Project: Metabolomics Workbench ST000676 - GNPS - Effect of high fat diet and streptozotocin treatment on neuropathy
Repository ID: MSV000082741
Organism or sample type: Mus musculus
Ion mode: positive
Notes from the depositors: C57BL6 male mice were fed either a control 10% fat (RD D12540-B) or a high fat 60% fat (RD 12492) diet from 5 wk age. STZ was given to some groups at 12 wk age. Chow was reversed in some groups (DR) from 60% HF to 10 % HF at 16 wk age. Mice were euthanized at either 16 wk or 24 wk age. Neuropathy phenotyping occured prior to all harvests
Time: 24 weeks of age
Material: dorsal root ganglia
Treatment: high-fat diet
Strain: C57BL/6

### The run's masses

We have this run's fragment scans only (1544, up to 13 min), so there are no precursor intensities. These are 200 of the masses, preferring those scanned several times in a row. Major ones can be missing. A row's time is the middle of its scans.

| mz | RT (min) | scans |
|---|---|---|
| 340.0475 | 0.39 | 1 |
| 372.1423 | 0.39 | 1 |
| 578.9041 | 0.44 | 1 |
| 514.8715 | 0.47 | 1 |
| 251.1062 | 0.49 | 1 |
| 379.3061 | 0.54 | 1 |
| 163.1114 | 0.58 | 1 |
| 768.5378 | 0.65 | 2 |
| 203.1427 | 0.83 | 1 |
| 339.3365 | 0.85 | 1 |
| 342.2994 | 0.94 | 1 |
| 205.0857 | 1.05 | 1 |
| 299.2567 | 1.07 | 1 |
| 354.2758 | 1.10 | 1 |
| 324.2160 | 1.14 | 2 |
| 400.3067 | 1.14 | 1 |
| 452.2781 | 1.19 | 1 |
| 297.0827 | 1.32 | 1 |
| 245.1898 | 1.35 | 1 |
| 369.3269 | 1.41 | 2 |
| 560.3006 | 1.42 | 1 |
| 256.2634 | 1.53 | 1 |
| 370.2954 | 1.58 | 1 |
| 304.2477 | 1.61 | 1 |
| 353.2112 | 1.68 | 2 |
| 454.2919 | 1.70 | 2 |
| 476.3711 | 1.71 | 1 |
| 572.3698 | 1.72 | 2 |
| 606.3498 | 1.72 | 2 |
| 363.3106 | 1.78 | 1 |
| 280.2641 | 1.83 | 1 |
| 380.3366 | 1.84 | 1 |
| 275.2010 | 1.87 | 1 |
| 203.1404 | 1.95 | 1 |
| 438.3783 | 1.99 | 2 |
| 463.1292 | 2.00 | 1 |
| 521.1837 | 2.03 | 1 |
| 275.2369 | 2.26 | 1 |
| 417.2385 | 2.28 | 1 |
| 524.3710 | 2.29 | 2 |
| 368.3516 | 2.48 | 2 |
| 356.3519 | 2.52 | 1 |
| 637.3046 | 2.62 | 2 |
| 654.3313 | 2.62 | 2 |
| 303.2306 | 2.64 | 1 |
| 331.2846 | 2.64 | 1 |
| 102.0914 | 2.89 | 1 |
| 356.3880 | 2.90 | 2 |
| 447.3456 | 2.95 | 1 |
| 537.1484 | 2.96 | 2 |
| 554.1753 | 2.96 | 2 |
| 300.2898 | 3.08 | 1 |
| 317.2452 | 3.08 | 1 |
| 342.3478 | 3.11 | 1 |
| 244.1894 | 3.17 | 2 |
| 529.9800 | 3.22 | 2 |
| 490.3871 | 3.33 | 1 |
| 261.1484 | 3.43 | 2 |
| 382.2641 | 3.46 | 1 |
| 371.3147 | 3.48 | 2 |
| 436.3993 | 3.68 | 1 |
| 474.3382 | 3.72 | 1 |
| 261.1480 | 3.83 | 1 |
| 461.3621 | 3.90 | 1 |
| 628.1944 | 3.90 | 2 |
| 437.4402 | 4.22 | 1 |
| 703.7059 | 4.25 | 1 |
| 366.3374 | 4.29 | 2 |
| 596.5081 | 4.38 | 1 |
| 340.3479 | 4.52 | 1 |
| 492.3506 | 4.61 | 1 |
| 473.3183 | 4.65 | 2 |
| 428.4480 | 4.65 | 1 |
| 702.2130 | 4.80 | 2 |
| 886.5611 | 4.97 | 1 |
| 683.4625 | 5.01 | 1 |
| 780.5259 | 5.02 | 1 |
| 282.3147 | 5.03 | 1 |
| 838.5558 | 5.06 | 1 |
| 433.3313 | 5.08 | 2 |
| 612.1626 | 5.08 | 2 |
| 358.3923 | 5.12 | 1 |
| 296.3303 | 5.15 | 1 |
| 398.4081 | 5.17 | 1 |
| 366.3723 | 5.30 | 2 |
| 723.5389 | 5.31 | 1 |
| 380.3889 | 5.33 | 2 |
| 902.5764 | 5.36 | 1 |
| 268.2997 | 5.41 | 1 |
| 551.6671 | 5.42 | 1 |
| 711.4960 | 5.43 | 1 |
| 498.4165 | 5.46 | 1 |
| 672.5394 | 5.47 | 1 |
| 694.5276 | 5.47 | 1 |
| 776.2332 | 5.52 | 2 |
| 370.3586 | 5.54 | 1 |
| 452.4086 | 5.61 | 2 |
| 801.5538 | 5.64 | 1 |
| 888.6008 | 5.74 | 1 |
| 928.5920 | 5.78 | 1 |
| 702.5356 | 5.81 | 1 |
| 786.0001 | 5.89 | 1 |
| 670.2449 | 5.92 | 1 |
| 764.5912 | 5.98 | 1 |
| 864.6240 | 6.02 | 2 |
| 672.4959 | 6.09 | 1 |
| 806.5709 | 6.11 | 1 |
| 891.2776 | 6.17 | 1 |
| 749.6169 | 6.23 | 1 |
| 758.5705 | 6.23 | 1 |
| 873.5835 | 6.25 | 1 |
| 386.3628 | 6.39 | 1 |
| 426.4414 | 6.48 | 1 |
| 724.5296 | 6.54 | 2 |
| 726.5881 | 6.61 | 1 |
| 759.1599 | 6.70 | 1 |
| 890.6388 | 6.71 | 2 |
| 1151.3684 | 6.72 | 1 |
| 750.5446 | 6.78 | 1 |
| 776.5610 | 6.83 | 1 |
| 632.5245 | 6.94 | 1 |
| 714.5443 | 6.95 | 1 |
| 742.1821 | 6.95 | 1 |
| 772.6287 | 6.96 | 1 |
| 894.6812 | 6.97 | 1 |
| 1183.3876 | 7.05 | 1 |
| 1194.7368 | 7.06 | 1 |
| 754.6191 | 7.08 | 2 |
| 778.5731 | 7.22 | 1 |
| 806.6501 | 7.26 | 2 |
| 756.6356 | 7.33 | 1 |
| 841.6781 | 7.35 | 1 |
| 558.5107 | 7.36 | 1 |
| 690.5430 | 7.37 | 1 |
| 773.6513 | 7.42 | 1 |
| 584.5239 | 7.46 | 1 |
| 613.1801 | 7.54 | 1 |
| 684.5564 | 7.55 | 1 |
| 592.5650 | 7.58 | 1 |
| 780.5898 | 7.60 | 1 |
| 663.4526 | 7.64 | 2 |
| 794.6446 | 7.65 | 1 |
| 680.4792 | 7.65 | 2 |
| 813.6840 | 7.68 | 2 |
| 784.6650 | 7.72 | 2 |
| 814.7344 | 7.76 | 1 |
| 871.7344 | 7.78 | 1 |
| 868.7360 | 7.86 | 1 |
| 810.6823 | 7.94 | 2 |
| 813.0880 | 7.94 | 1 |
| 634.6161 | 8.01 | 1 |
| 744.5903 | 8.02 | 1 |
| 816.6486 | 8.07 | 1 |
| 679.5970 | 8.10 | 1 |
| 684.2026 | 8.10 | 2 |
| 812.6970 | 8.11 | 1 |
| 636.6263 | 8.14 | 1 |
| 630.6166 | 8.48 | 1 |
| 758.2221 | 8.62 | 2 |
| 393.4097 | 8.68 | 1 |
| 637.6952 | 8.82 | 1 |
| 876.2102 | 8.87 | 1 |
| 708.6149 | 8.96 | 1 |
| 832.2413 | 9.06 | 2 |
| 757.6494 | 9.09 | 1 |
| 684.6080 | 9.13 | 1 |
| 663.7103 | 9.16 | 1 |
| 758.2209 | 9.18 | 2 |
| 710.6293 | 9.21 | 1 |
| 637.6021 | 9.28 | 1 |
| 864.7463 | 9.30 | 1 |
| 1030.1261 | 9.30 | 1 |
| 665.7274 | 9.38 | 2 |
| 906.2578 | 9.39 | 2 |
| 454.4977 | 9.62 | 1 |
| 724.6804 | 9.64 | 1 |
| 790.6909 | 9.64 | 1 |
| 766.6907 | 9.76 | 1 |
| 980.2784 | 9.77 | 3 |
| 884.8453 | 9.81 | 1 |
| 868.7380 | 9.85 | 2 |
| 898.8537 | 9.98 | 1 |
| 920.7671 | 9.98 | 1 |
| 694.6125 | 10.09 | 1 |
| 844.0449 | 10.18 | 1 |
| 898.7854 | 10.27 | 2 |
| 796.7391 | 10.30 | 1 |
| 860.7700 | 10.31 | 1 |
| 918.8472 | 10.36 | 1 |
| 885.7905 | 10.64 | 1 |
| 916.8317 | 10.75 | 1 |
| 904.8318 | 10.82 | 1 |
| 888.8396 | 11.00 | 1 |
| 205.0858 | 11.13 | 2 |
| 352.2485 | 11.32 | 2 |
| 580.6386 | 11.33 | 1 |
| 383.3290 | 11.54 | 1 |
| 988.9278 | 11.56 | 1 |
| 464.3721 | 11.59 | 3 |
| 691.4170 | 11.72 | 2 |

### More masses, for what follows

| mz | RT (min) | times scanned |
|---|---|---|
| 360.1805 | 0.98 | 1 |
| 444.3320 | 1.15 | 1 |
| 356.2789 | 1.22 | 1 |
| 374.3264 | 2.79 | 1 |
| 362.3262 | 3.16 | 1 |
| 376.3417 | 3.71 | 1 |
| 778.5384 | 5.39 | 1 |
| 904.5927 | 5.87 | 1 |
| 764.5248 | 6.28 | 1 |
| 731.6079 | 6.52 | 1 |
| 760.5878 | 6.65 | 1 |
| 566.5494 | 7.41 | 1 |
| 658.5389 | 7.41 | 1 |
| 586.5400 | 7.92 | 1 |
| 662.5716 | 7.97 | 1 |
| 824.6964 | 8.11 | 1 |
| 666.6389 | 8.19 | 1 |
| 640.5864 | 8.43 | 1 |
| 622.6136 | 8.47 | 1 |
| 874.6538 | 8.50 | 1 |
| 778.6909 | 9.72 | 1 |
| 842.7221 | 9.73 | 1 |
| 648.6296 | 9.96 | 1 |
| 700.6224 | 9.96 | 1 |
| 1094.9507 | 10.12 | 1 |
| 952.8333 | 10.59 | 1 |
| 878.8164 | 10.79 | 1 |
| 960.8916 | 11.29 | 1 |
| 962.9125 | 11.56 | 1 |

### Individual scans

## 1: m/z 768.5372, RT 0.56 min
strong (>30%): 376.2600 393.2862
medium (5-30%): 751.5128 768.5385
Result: Tentatively CC(C)(C)C(=O)Nc1cc(NC(=O)C(C)(C)C)cc(NC(=O)C(C)(C)C)c1 (C21H33N3O3, [2M+NH4]+). Another ion of the same compound would help confirm this.
Annotated peaks: m/z 376.2600 C21H34N3O3+; m/z 393.2862 C21H37N4O3+; m/z 751.5128 C42H67N6O6+ loss of NH3; m/z 768.5385 C42H70N7O6+ precursor

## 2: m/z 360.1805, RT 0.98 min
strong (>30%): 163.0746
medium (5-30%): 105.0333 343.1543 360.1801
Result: [M+NH4]+ of C20H22O5; a weak lead is Di(propylene glycol) dibenzoate, CC(COCC(C)OC(=O)c1ccccc1)OC(=O)c1ccccc1 or something close to it.
Candidates for C20H22O5 [M+NH4]+, with the chance of each: Di(propylene glycol) dibenzoate, CC(COCC(C)OC(=O)c1ccccc1)OC(=O)c1ccccc1, p=40%; 3-(3-benzoyloxypropoxy)propyl benzoate, O=C(OCCCOCCCOC(=O)c1ccccc1)c1ccccc1, p=8%; 2-(2-benzoyloxypropoxy)propyl benzoate, CC(COC(=O)c1ccccc1)OCC(C)OC(=O)c1ccccc1, p=4%; 2-(1-benzoyloxypropan-2-yloxy)propyl benzoate, CC(COC(=O)c1ccccc1)OC(C)COC(=O)c1ccccc1, p=3%; something else, p=45%
Annotated peaks: m/z 105.0333 C7H5O+; m/z 163.0746 C10H11O2+; m/z 343.1543 C20H23O5+ loss of NH3; m/z 360.1801 C20H26NO5+ precursor

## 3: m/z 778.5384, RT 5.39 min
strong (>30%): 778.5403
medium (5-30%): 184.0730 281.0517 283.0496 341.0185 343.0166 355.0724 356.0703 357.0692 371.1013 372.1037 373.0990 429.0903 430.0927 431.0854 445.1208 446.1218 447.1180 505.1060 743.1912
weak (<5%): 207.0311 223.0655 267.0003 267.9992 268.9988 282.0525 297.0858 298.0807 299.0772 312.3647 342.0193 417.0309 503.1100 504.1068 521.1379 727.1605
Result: PC 36:6, C44H76NO8P, [M+H]+; phosphatidylcholine by its class-specific fragments.
Annotated peaks: m/z 184.0730 C5H15NO4P+; m/z 267.9992 C10H7NO6P+; m/z 355.0724 C19H16O5P+; m/z 778.5403 C44H77NO8P+ precursor

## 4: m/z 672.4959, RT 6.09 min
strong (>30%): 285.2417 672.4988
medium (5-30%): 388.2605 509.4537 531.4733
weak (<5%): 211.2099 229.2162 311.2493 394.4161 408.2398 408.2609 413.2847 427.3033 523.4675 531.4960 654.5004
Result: A weak lead: PE O-32:3, C37H70NO7P, [M+H]+.
Annotated peaks: m/z 229.2162 C14H29O2+; m/z 285.2417 C17H33O3+; m/z 388.2605 C20H39NO4P+; m/z 509.4537 C32H61O4+; m/z 672.4988 C37H71NO7P+ precursor

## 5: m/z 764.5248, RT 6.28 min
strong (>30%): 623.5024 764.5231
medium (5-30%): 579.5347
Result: Level 3: PE 38:6 | C43H74NO8P | [M+H]+. Sum composition; the individual chains are not resolved.
Annotated peaks: m/z 579.5347 C37H71O4+; m/z 623.5024 C41H67O4+; m/z 764.5231 C43H75NO8P+ precursor

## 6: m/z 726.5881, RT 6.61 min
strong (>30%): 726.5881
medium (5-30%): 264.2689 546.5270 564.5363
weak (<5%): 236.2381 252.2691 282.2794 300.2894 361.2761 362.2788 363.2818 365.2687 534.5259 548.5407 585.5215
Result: hexosylceramide; HexCer 18:1;O2/18:1; C42H79NO8; [M+H]+. Double-bond positions are not determined.
Annotated peaks: m/z 236.2381 C16H30N+; m/z 252.2691 C17H34N+; m/z 264.2689 C18H34N+; m/z 282.2794 C18H36NO+; m/z 365.2687 C22H37O4+; m/z 534.5259 C35H68NO2+; m/z 546.5270 C36H68NO2+; m/z 548.5407 C36H70NO2+; m/z 564.5363 C36H70NO3+; m/z 585.5215 C39H69O3+; m/z 726.5881 C42H80NO8+ precursor

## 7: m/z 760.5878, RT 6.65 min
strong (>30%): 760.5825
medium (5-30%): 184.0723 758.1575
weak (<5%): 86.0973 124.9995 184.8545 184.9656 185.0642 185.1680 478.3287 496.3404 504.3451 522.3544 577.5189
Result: Level 3: PC 34:1 | C42H82NO8P | [M+H]+.
Annotated peaks: m/z 86.0973 C5H12N+; m/z 124.9995 C2H6O4P+; m/z 184.0723 C5H15NO4P+; m/z 496.3404 C24H51NO7P+; m/z 504.3451 C26H51NO6P+; m/z 522.3544 C26H53NO7P+; m/z 577.5189 C37H69O4+; m/z 760.5825 C42H83NO8P+ precursor

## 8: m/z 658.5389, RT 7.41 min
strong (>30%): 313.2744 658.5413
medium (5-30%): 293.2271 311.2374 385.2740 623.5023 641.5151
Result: diacylglycerol; DG 16:0_22:6; C41H68O5; [M+NH4]+.
Annotated peaks: m/z 293.2271 C22H29+; m/z 311.2374 C22H31O+; m/z 313.2744 C19H37O3+; m/z 385.2740 C25H37O3+; m/z 623.5023 C41H67O4+ loss of H2O + NH3; m/z 641.5151 C41H69O5+ loss of NH3; m/z 658.5413 C41H72NO5+ precursor

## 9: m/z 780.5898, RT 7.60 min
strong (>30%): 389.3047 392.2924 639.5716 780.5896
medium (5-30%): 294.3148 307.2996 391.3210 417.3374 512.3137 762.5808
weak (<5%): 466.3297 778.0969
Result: A weak lead: PE O-40:5, C45H82NO7P, [M+H]+.
Annotated peaks: m/z 294.3148 C20H40N+; m/z 307.2996 C21H39O+; m/z 389.3047 C25H41O3+; m/z 391.3210 C25H43O3+; m/z 417.3374 C27H45O3+; m/z 466.3297 C23H49NO6P+; m/z 512.3137 C27H47NO6P+; m/z 639.5716 C43H75O3+; m/z 762.5808 C45H81NO6P+ loss of H2O; m/z 780.5896 C45H83NO7P+ precursor

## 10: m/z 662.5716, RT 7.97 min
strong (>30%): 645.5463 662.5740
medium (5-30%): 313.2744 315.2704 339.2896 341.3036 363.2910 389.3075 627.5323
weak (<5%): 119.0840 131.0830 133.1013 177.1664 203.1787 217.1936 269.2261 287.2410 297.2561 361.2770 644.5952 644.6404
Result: Level 3: DG 38:4 | C41H72O5 | [M+NH4]+.
Annotated peaks: m/z 133.1013 C10H13+; m/z 203.1787 C15H23+; m/z 269.2261 C20H29+; m/z 297.2561 C22H33+; m/z 313.2744 C19H37O3+; m/z 315.2704 C22H35O+; m/z 339.2896 C21H39O3+; m/z 341.3036 C21H41O3+; m/z 363.2910 C23H39O3+; m/z 389.3075 C25H41O3+; m/z 627.5323 C41H71O4+ loss of H2O + NH3; m/z 645.5463 C41H73O5+ loss of NH3; m/z 662.5740 C41H76NO5+ precursor

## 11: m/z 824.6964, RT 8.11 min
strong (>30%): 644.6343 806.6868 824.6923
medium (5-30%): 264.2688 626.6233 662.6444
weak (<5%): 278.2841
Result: Lipid HexCer 43:2;O2 (C49H93NO8, [M+H]+); chains and positions are not fixed.
Annotated peaks: m/z 264.2688 C18H34N+; m/z 626.6233 C43H80NO+; m/z 644.6343 C43H82NO2+; m/z 662.6444 C43H84NO3+; m/z 806.6868 C49H92NO7+ loss of H2O; m/z 824.6923 C49H94NO8+ precursor

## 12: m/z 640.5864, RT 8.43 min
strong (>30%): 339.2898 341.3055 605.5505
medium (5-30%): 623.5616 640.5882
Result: diacylglycerol; DG 18:0_18:1; C39H74O5; [M+NH4]+.
Annotated peaks: m/z 339.2898 C21H39O3+; m/z 341.3055 C21H41O3+; m/z 605.5505 C39H73O4+ loss of H2O + NH3; m/z 623.5616 C39H75O5+ loss of NH3; m/z 640.5882 C39H78NO5+ precursor

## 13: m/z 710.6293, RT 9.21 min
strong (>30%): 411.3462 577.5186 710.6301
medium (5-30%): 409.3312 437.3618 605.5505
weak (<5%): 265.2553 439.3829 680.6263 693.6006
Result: [M+NH4]+ of TG 40:1, C43H80O6 (rule-based lipid annotation).
Annotated peaks: m/z 409.3312 C25H45O4+; m/z 411.3462 C25H47O4+; m/z 437.3618 C27H49O4+; m/z 577.5186 C37H69O4+; m/z 605.5505 C39H73O4+; m/z 710.6301 C43H84NO6+ precursor

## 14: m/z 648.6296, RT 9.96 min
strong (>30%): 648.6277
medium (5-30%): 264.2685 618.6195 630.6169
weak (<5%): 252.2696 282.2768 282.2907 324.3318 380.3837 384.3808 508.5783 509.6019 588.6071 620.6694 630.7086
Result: [M+H]+ of Cer 18:1;O2/24:1, C42H81NO3 (rule-based lipid annotation). Double-bond positions are not determined.
Annotated peaks: m/z 252.2696 C17H34N+; m/z 264.2685 C18H34N+; m/z 508.5783 C35H74N+; m/z 618.6195 C41H80NO2+ loss of CH2O; m/z 630.6169 C42H80NO2+ loss of H2O; m/z 648.6277 C42H82NO3+ precursor

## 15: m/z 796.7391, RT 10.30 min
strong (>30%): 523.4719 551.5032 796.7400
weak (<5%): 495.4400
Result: [M+NH4]+ of TG 46:0, C49H94O6 (rule-based lipid annotation).
Annotated peaks: m/z 523.4719 C33H63O4+; m/z 551.5032 C35H67O4+; m/z 796.7400 C49H98NO6+ precursor

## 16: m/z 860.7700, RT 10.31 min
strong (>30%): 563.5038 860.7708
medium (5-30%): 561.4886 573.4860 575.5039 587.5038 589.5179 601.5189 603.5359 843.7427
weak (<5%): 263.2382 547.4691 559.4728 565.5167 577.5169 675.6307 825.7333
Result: Lipid: TG 51:3 (C54H98O6, [M+NH4]+).
Annotated peaks: m/z 561.4886 C36H65O4+; m/z 563.5038 C36H67O4+; m/z 565.5167 C36H69O4+; m/z 573.4860 C37H65O4+; m/z 575.5039 C37H67O4+; m/z 577.5169 C37H69O4+; m/z 587.5038 C38H67O4+; m/z 589.5179 C38H69O4+; m/z 601.5189 C39H69O4+; m/z 603.5359 C39H71O4+; m/z 825.7333 C54H97O5+ loss of H2O + NH3; m/z 843.7427 C54H99O6+ loss of NH3; m/z 860.7708 C54H102NO6+ precursor

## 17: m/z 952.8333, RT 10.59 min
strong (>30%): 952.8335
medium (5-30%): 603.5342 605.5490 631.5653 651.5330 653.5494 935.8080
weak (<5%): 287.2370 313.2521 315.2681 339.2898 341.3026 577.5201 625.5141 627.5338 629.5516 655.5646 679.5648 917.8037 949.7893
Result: triacylglycerol; TG 58:6; C61H106O6; [M+NH4]+.
Annotated peaks: m/z 313.2521 C22H33O+; m/z 315.2681 C22H35O+; m/z 339.2898 C21H39O3+; m/z 577.5201 C37H69O4+; m/z 603.5342 C39H71O4+; m/z 605.5490 C39H73O4+; m/z 627.5338 C41H71O4+; m/z 629.5516 C41H73O4+; m/z 631.5653 C41H75O4+; m/z 651.5330 C43H71O4+; m/z 653.5494 C43H73O4+; m/z 655.5646 C43H75O4+; m/z 679.5648 C45H75O4+; m/z 935.8080 C61H107O6+ loss of NH3; m/z 952.8335 C61H110NO6+ precursor

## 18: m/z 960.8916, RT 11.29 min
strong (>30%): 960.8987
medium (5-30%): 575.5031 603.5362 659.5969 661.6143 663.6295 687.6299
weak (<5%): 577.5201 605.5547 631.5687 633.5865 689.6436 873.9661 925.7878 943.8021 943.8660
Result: triacylglycerol; TG 58:2; C61H114O6; [M+NH4]+.
Annotated peaks: m/z 575.5031 C37H67O4+; m/z 577.5201 C37H69O4+; m/z 603.5362 C39H71O4+; m/z 631.5687 C41H75O4+; m/z 659.5969 C43H79O4+; m/z 661.6143 C43H81O4+; m/z 663.6295 C43H83O4+; m/z 687.6299 C45H83O4+; m/z 689.6436 C45H85O4+; m/z 943.8660 C61H115O6+ loss of NH3; m/z 960.8987 C61H118NO6+ precursor

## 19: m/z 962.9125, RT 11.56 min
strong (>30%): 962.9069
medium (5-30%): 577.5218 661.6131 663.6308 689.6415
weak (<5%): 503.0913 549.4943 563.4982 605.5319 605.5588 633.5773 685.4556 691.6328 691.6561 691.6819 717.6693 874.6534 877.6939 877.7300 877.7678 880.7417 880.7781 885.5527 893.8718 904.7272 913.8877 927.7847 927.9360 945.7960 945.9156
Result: Lipid: TG 58:1 (C61H116O6, [M+NH4]+).
Annotated peaks: m/z 577.5218 C37H69O4+; m/z 633.5773 C41H77O4+; m/z 661.6131 C43H81O4+; m/z 663.6308 C43H83O4+; m/z 689.6415 C45H85O4+; m/z 691.6561 C45H87O4+; m/z 962.9069 C61H120NO6+ precursor

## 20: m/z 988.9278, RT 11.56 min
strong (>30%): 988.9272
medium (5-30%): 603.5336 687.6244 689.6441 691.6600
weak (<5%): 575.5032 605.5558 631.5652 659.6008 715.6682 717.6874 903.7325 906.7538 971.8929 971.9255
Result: [M+NH4]+ of TG 60:2, C63H118O6 (rule-based lipid annotation).
Annotated peaks: m/z 575.5032 C37H67O4+; m/z 603.5336 C39H71O4+; m/z 631.5652 C41H75O4+; m/z 659.6008 C43H79O4+; m/z 687.6244 C45H83O4+; m/z 689.6441 C45H85O4+; m/z 691.6600 C45H87O4+; m/z 988.9272 C63H122NO6+ precursor

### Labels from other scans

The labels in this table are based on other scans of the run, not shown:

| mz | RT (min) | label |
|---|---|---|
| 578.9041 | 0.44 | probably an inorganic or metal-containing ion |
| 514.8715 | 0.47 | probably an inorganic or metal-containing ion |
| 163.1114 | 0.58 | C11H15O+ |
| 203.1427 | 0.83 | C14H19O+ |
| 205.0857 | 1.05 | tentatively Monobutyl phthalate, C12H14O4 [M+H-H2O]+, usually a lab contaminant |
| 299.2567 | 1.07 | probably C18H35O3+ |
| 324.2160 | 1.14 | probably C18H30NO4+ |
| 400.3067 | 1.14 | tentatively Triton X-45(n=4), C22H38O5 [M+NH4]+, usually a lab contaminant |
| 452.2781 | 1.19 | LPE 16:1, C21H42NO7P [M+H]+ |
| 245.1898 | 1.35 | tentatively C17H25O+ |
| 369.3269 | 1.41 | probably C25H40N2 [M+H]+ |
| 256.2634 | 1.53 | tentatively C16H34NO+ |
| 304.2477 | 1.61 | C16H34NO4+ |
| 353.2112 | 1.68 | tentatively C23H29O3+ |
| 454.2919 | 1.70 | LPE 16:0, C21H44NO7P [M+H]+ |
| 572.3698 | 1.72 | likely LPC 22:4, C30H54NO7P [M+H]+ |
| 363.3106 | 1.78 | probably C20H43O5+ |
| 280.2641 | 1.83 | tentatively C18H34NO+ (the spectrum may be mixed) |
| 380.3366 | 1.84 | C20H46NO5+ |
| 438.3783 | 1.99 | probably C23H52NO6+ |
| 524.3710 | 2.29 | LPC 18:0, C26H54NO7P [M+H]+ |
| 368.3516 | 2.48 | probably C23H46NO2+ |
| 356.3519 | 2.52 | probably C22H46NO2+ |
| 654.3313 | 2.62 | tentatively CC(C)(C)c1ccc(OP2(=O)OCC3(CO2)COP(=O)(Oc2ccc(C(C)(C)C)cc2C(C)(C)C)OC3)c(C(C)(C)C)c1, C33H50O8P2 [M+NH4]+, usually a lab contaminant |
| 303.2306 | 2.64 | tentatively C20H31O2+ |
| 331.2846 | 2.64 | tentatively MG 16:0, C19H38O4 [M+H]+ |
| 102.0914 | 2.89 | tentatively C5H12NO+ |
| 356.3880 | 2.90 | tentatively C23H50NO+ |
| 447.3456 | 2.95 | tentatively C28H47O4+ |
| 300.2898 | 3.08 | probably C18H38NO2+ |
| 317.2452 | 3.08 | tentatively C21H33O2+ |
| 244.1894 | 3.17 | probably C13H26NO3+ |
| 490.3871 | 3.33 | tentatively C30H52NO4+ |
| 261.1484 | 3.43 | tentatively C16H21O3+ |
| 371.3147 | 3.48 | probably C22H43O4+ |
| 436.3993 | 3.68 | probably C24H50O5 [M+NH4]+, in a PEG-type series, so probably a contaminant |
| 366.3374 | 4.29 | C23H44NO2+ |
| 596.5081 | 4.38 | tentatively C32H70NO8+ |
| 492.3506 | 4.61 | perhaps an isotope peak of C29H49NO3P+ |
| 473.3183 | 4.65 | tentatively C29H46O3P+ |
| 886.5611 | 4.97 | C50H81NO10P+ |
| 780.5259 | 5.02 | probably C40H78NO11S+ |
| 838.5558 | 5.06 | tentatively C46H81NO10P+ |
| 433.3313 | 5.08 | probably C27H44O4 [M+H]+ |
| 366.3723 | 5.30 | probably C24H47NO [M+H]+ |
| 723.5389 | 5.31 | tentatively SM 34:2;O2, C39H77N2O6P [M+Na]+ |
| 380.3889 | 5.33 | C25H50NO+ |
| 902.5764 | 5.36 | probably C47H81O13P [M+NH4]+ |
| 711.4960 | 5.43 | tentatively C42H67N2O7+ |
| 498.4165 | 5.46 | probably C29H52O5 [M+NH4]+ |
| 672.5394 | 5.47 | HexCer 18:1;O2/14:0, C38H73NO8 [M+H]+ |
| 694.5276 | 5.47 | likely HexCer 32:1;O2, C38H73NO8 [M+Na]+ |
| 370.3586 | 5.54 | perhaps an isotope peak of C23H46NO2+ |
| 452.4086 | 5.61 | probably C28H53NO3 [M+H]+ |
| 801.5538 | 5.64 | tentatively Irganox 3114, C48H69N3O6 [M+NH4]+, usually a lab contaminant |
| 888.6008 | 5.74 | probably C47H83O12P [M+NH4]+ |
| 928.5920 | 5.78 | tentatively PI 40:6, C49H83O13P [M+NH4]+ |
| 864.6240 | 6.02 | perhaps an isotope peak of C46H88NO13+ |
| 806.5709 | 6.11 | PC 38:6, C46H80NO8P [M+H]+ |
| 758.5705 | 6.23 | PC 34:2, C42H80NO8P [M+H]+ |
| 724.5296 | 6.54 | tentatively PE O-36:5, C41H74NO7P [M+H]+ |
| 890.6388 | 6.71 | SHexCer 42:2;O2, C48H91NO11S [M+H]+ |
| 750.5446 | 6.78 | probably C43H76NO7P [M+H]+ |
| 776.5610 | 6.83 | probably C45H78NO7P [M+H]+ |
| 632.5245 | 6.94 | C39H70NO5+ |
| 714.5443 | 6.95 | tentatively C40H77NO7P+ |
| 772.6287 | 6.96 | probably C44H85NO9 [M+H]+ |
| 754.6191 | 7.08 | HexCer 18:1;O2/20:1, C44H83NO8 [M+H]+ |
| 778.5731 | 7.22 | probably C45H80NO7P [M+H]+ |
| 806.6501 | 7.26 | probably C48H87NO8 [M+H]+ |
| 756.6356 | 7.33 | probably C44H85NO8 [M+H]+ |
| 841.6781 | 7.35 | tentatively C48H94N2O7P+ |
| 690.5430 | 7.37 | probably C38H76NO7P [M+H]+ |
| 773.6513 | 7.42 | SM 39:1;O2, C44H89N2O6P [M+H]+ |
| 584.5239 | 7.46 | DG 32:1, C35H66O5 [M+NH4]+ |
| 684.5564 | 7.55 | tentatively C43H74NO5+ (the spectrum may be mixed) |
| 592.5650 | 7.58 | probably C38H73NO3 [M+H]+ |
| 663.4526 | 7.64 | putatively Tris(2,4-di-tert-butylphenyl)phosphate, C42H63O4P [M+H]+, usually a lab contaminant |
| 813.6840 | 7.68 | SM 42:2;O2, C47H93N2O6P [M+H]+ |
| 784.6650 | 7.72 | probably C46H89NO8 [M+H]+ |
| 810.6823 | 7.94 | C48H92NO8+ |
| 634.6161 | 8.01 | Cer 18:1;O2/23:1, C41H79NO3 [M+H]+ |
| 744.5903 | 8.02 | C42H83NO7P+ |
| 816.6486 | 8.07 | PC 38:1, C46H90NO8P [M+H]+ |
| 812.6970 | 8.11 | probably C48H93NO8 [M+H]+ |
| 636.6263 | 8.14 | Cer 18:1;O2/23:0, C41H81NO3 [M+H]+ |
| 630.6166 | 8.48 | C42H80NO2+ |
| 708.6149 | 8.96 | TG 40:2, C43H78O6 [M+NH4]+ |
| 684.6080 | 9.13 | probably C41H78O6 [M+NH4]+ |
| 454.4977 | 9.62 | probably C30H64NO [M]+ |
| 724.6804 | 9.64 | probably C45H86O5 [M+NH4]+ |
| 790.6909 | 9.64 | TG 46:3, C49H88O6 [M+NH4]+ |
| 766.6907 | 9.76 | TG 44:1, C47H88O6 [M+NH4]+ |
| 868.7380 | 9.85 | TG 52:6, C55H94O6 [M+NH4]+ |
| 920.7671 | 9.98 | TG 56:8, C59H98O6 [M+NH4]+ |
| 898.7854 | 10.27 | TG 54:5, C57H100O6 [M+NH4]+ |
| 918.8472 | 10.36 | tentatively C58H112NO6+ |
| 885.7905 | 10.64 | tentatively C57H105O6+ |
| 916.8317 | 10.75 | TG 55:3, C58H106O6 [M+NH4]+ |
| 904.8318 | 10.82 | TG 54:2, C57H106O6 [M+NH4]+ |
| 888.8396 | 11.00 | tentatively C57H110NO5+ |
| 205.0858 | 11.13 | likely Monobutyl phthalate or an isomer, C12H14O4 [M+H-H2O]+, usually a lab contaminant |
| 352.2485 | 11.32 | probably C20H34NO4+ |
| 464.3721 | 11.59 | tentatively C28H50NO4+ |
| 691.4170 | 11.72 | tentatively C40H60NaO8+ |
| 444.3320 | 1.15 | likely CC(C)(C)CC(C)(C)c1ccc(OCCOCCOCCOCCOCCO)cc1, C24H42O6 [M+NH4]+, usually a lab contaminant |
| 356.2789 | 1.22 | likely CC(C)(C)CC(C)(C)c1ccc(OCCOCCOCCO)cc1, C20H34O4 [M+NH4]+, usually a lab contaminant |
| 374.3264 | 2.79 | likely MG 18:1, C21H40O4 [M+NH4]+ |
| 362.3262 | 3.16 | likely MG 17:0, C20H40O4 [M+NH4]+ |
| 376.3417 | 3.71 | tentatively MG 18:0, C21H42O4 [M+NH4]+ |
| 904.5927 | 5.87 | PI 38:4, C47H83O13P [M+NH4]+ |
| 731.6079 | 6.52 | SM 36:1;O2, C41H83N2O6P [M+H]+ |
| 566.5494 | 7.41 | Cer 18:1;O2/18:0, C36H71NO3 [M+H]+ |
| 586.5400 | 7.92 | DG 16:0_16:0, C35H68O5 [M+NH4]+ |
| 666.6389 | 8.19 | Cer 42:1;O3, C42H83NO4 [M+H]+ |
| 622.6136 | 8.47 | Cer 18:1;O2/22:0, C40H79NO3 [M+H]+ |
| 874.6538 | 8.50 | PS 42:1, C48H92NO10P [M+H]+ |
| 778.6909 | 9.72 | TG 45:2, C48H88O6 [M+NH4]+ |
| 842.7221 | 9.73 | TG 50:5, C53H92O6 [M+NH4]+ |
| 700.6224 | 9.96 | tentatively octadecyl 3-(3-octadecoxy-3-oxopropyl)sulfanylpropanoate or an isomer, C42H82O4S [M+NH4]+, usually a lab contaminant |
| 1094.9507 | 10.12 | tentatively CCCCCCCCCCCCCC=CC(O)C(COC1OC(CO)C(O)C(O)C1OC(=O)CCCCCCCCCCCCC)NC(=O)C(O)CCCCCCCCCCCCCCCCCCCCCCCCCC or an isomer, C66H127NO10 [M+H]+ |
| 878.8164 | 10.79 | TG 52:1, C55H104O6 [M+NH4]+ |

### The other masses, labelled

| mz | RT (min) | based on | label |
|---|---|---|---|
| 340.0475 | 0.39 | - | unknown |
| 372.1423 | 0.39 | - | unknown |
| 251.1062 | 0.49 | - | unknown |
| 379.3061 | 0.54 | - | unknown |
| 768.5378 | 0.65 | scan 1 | tentatively CC(C)(C)C(=O)Nc1cc(NC(=O)C(C)(C)C)cc(NC(=O)C(C)(C)C)c1, C21H33N3O3 [2M+NH4]+, usually a lab contaminant |
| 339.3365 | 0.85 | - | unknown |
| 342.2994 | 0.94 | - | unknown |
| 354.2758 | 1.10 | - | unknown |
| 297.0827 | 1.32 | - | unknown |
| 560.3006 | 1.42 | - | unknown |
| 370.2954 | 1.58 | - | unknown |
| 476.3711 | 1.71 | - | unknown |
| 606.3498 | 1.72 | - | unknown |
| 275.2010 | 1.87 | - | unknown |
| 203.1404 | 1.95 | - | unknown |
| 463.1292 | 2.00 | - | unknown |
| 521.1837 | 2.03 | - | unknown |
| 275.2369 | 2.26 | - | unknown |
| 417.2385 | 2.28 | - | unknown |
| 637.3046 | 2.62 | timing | probably [M+H]+ of the molecule that gives 654.3313 (C33H50O8P2), usually a lab contaminant |
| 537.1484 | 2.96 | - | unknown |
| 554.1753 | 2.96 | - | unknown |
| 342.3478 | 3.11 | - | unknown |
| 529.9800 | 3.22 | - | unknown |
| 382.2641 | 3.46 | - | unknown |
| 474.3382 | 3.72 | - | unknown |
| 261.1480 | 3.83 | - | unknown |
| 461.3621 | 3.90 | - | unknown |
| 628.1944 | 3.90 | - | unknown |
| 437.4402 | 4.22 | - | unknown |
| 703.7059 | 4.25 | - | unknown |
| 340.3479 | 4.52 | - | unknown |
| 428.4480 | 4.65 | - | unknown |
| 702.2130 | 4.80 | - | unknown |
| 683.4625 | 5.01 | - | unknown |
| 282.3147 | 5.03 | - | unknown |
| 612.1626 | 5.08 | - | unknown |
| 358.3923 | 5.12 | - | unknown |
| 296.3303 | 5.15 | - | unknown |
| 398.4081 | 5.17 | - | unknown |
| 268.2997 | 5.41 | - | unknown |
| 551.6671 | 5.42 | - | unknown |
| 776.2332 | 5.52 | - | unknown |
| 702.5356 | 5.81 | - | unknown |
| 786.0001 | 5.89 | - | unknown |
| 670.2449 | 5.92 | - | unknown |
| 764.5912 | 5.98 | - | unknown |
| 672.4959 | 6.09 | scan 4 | tentatively PE O-32:3, C37H70NO7P [M+H]+ |
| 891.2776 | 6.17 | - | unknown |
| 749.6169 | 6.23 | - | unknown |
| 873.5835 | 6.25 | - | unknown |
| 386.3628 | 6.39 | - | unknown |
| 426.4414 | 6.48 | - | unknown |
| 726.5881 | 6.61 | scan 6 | HexCer 18:1;O2/18:1, C42H79NO8 [M+H]+ |
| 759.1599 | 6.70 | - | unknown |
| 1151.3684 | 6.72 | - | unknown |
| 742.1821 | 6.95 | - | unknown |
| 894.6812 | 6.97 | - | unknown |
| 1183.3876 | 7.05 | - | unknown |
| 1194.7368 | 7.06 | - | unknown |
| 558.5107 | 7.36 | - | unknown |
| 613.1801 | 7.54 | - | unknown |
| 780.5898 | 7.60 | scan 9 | tentatively PE O-40:5, C45H82NO7P [M+H]+ |
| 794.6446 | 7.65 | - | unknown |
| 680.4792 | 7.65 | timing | probably [M+NH4]+ of the molecule that gives 663.4526 (putatively Tris(2,4-di-tert-butylphenyl)phosphate), usually a lab contaminant |
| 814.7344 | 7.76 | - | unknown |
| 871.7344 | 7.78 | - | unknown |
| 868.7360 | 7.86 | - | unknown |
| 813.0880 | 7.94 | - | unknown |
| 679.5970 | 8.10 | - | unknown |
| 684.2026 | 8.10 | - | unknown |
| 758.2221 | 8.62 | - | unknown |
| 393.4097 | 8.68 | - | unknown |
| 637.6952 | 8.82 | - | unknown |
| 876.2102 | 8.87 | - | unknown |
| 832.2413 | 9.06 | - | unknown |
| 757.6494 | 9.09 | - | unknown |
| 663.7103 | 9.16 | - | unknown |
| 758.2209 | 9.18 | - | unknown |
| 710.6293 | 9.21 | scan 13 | TG 40:1, C43H80O6 [M+NH4]+ |
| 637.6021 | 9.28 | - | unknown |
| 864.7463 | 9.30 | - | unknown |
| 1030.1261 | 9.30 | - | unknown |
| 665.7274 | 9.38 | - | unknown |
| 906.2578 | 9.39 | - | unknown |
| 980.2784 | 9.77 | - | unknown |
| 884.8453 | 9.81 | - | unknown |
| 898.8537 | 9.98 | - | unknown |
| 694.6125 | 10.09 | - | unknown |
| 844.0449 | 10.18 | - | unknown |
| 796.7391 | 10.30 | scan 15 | TG 46:0, C49H94O6 [M+NH4]+ |
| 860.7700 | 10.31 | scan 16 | TG 51:3, C54H98O6 [M+NH4]+ |
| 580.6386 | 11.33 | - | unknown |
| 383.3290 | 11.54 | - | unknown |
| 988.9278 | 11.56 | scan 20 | TG 60:2, C63H118O6 [M+NH4]+ |
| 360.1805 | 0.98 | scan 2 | tentatively Di(propylene glycol) dibenzoate or an isomer, C20H22O5 [M+NH4]+, usually a lab contaminant |
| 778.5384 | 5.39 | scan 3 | PC 36:6, C44H76NO8P [M+H]+ |
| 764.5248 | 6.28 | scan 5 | PE 38:6, C43H74NO8P [M+H]+ |
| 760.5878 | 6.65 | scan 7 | PC 34:1, C42H82NO8P [M+H]+ |
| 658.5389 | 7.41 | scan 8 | DG 16:0_22:6, C41H68O5 [M+NH4]+ |
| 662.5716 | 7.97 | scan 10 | DG 38:4, C41H72O5 [M+NH4]+ |
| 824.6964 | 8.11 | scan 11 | HexCer 43:2;O2, C49H93NO8 [M+H]+ |
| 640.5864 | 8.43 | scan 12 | DG 18:0_18:1, C39H74O5 [M+NH4]+ |
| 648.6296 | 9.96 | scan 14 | Cer 18:1;O2/24:1, C42H81NO3 [M+H]+ |
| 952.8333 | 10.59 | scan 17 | TG 58:6, C61H106O6 [M+NH4]+ |
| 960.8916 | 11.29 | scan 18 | TG 58:2, C61H114O6 [M+NH4]+ |
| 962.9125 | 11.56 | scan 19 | TG 58:1, C61H116O6 [M+NH4]+ |

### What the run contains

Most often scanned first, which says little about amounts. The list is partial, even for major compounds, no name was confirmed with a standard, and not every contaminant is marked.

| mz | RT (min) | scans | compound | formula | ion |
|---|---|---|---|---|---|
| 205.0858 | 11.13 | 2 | likely Monobutyl phthalate or an isomer, usually a lab contaminant | C12H14O4 | [M+H-H2O]+ |
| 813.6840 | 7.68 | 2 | SM 42:2;O2 | C47H93N2O6P | [M+H]+ |
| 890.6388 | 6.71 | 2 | SHexCer 42:2;O2 | C48H91NO11S | [M+H]+ |
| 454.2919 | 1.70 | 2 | LPE 16:0 | C21H44NO7P | [M+H]+ |
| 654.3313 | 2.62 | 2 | tentatively CC(C)(C)c1ccc(OP2(=O)OCC3(CO2)COP(=O)(Oc2ccc(C(C)(C)C)cc2C(C)(C)C)OC3)c(C(C)(C)C)c1, usually a lab contaminant | C33H50O8P2 | [M+NH4]+ |
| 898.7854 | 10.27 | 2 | TG 54:5 | C57H100O6 | [M+NH4]+ |
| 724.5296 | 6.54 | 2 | tentatively PE O-36:5 | C41H74NO7P | [M+H]+ |
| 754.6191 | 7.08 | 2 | HexCer 18:1;O2/20:1 | C44H83NO8 | [M+H]+ |
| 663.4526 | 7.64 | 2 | putatively Tris(2,4-di-tert-butylphenyl)phosphate, usually a lab contaminant | C42H63O4P | [M+H]+ |
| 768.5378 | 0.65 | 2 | tentatively CC(C)(C)C(=O)Nc1cc(NC(=O)C(C)(C)C)cc(NC(=O)C(C)(C)C)c1, usually a lab contaminant | C21H33N3O3 | [2M+NH4]+ |
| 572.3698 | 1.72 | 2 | likely LPC 22:4 | C30H54NO7P | [M+H]+ |
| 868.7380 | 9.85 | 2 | TG 52:6 | C55H94O6 | [M+NH4]+ |
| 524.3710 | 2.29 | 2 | LPC 18:0 | C26H54NO7P | [M+H]+ |
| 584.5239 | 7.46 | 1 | DG 32:1 | C35H66O5 | [M+NH4]+ |
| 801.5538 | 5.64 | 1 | tentatively Irganox 3114, usually a lab contaminant | C48H69N3O6 | [M+NH4]+ |
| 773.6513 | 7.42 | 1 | SM 39:1;O2 | C44H89N2O6P | [M+H]+ |
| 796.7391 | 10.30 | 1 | TG 46:0 | C49H94O6 | [M+NH4]+ |
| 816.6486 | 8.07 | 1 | PC 38:1 | C46H90NO8P | [M+H]+ |
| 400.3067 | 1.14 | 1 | tentatively Triton X-45(n=4), usually a lab contaminant | C22H38O5 | [M+NH4]+ |
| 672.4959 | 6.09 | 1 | tentatively PE O-32:3 | C37H70NO7P | [M+H]+ |
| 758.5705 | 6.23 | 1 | PC 34:2 | C42H80NO8P | [M+H]+ |
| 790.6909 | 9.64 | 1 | TG 46:3 | C49H88O6 | [M+NH4]+ |
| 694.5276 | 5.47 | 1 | likely HexCer 32:1;O2 | C38H73NO8 | [M+Na]+ |
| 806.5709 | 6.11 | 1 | PC 38:6 | C46H80NO8P | [M+H]+ |
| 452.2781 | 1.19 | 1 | LPE 16:1 | C21H42NO7P | [M+H]+ |
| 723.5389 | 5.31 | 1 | tentatively SM 34:2;O2 | C39H77N2O6P | [M+Na]+ |
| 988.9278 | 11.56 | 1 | TG 60:2 | C63H118O6 | [M+NH4]+ |
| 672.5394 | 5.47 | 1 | HexCer 18:1;O2/14:0 | C38H73NO8 | [M+H]+ |
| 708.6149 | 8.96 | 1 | TG 40:2 | C43H78O6 | [M+NH4]+ |
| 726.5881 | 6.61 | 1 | HexCer 18:1;O2/18:1 | C42H79NO8 | [M+H]+ |
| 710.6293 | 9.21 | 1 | TG 40:1 | C43H80O6 | [M+NH4]+ |
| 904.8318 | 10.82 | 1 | TG 54:2 | C57H106O6 | [M+NH4]+ |
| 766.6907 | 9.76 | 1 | TG 44:1 | C47H88O6 | [M+NH4]+ |
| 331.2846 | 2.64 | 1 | tentatively MG 16:0 | C19H38O4 | [M+H]+ |
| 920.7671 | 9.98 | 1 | TG 56:8 | C59H98O6 | [M+NH4]+ |
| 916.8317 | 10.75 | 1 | TG 55:3 | C58H106O6 | [M+NH4]+ |
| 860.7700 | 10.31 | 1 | TG 51:3 | C54H98O6 | [M+NH4]+ |
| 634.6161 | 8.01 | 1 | Cer 18:1;O2/23:1 | C41H79NO3 | [M+H]+ |
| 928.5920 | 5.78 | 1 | tentatively PI 40:6 | C49H83O13P | [M+NH4]+ |
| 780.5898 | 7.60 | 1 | tentatively PE O-40:5 | C45H82NO7P | [M+H]+ |
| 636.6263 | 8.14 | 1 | Cer 18:1;O2/23:0 | C41H81NO3 | [M+H]+ |
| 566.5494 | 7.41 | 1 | Cer 18:1;O2/18:0 | C36H71NO3 | [M+H]+ |
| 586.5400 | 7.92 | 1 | DG 16:0_16:0 | C35H68O5 | [M+NH4]+ |
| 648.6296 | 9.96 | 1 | Cer 18:1;O2/24:1 | C42H81NO3 | [M+H]+ |
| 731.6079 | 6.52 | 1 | SM 36:1;O2 | C41H83N2O6P | [M+H]+ |
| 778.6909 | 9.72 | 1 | TG 45:2 | C48H88O6 | [M+NH4]+ |
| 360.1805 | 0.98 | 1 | tentatively Di(propylene glycol) dibenzoate or an isomer, usually a lab contaminant | C20H22O5 | [M+NH4]+ |
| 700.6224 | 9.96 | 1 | tentatively octadecyl 3-(3-octadecoxy-3-oxopropyl)sulfanylpropanoate or an isomer, usually a lab contaminant | C42H82O4S | [M+NH4]+ |
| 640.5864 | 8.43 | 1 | DG 18:0_18:1 | C39H74O5 | [M+NH4]+ |
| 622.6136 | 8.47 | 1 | Cer 18:1;O2/22:0 | C40H79NO3 | [M+H]+ |
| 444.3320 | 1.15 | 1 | likely CC(C)(C)CC(C)(C)c1ccc(OCCOCCOCCOCCOCCO)cc1, usually a lab contaminant | C24H42O6 | [M+NH4]+ |
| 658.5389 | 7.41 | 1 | DG 16:0_22:6 | C41H68O5 | [M+NH4]+ |
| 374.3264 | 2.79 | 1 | likely MG 18:1 | C21H40O4 | [M+NH4]+ |
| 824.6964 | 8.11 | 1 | HexCer 43:2;O2 | C49H93NO8 | [M+H]+ |
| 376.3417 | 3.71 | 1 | tentatively MG 18:0 | C21H42O4 | [M+NH4]+ |
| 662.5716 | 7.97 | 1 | DG 38:4 | C41H72O5 | [M+NH4]+ |
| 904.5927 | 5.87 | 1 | PI 38:4 | C47H83O13P | [M+NH4]+ |
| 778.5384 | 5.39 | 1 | PC 36:6 | C44H76NO8P | [M+H]+ |
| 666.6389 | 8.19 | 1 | Cer 42:1;O3 | C42H83NO4 | [M+H]+ |
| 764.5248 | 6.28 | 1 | PE 38:6 | C43H74NO8P | [M+H]+ |
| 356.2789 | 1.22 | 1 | likely CC(C)(C)CC(C)(C)c1ccc(OCCOCCOCCO)cc1, usually a lab contaminant | C20H34O4 | [M+NH4]+ |
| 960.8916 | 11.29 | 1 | TG 58:2 | C61H114O6 | [M+NH4]+ |
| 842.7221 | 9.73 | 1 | TG 50:5 | C53H92O6 | [M+NH4]+ |
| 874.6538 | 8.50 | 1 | PS 42:1 | C48H92NO10P | [M+H]+ |
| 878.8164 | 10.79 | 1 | TG 52:1 | C55H104O6 | [M+NH4]+ |
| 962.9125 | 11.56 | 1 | TG 58:1 | C61H116O6 | [M+NH4]+ |
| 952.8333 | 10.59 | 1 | TG 58:6 | C61H106O6 | [M+NH4]+ |
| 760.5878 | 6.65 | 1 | PC 34:1 | C42H82NO8P | [M+H]+ |
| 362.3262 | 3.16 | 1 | likely MG 17:0 | C20H40O4 | [M+NH4]+ |
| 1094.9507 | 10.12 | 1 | tentatively CCCCCCCCCCCCCC=CC(O)C(COC1OC(CO)C(O)C(O)C1OC(=O)CCCCCCCCCCCCC)NC(=O)C(O)CCCCCCCCCCCCCCCCCCCCCCCCCC or an isomer | C66H127NO10 | [M+H]+ |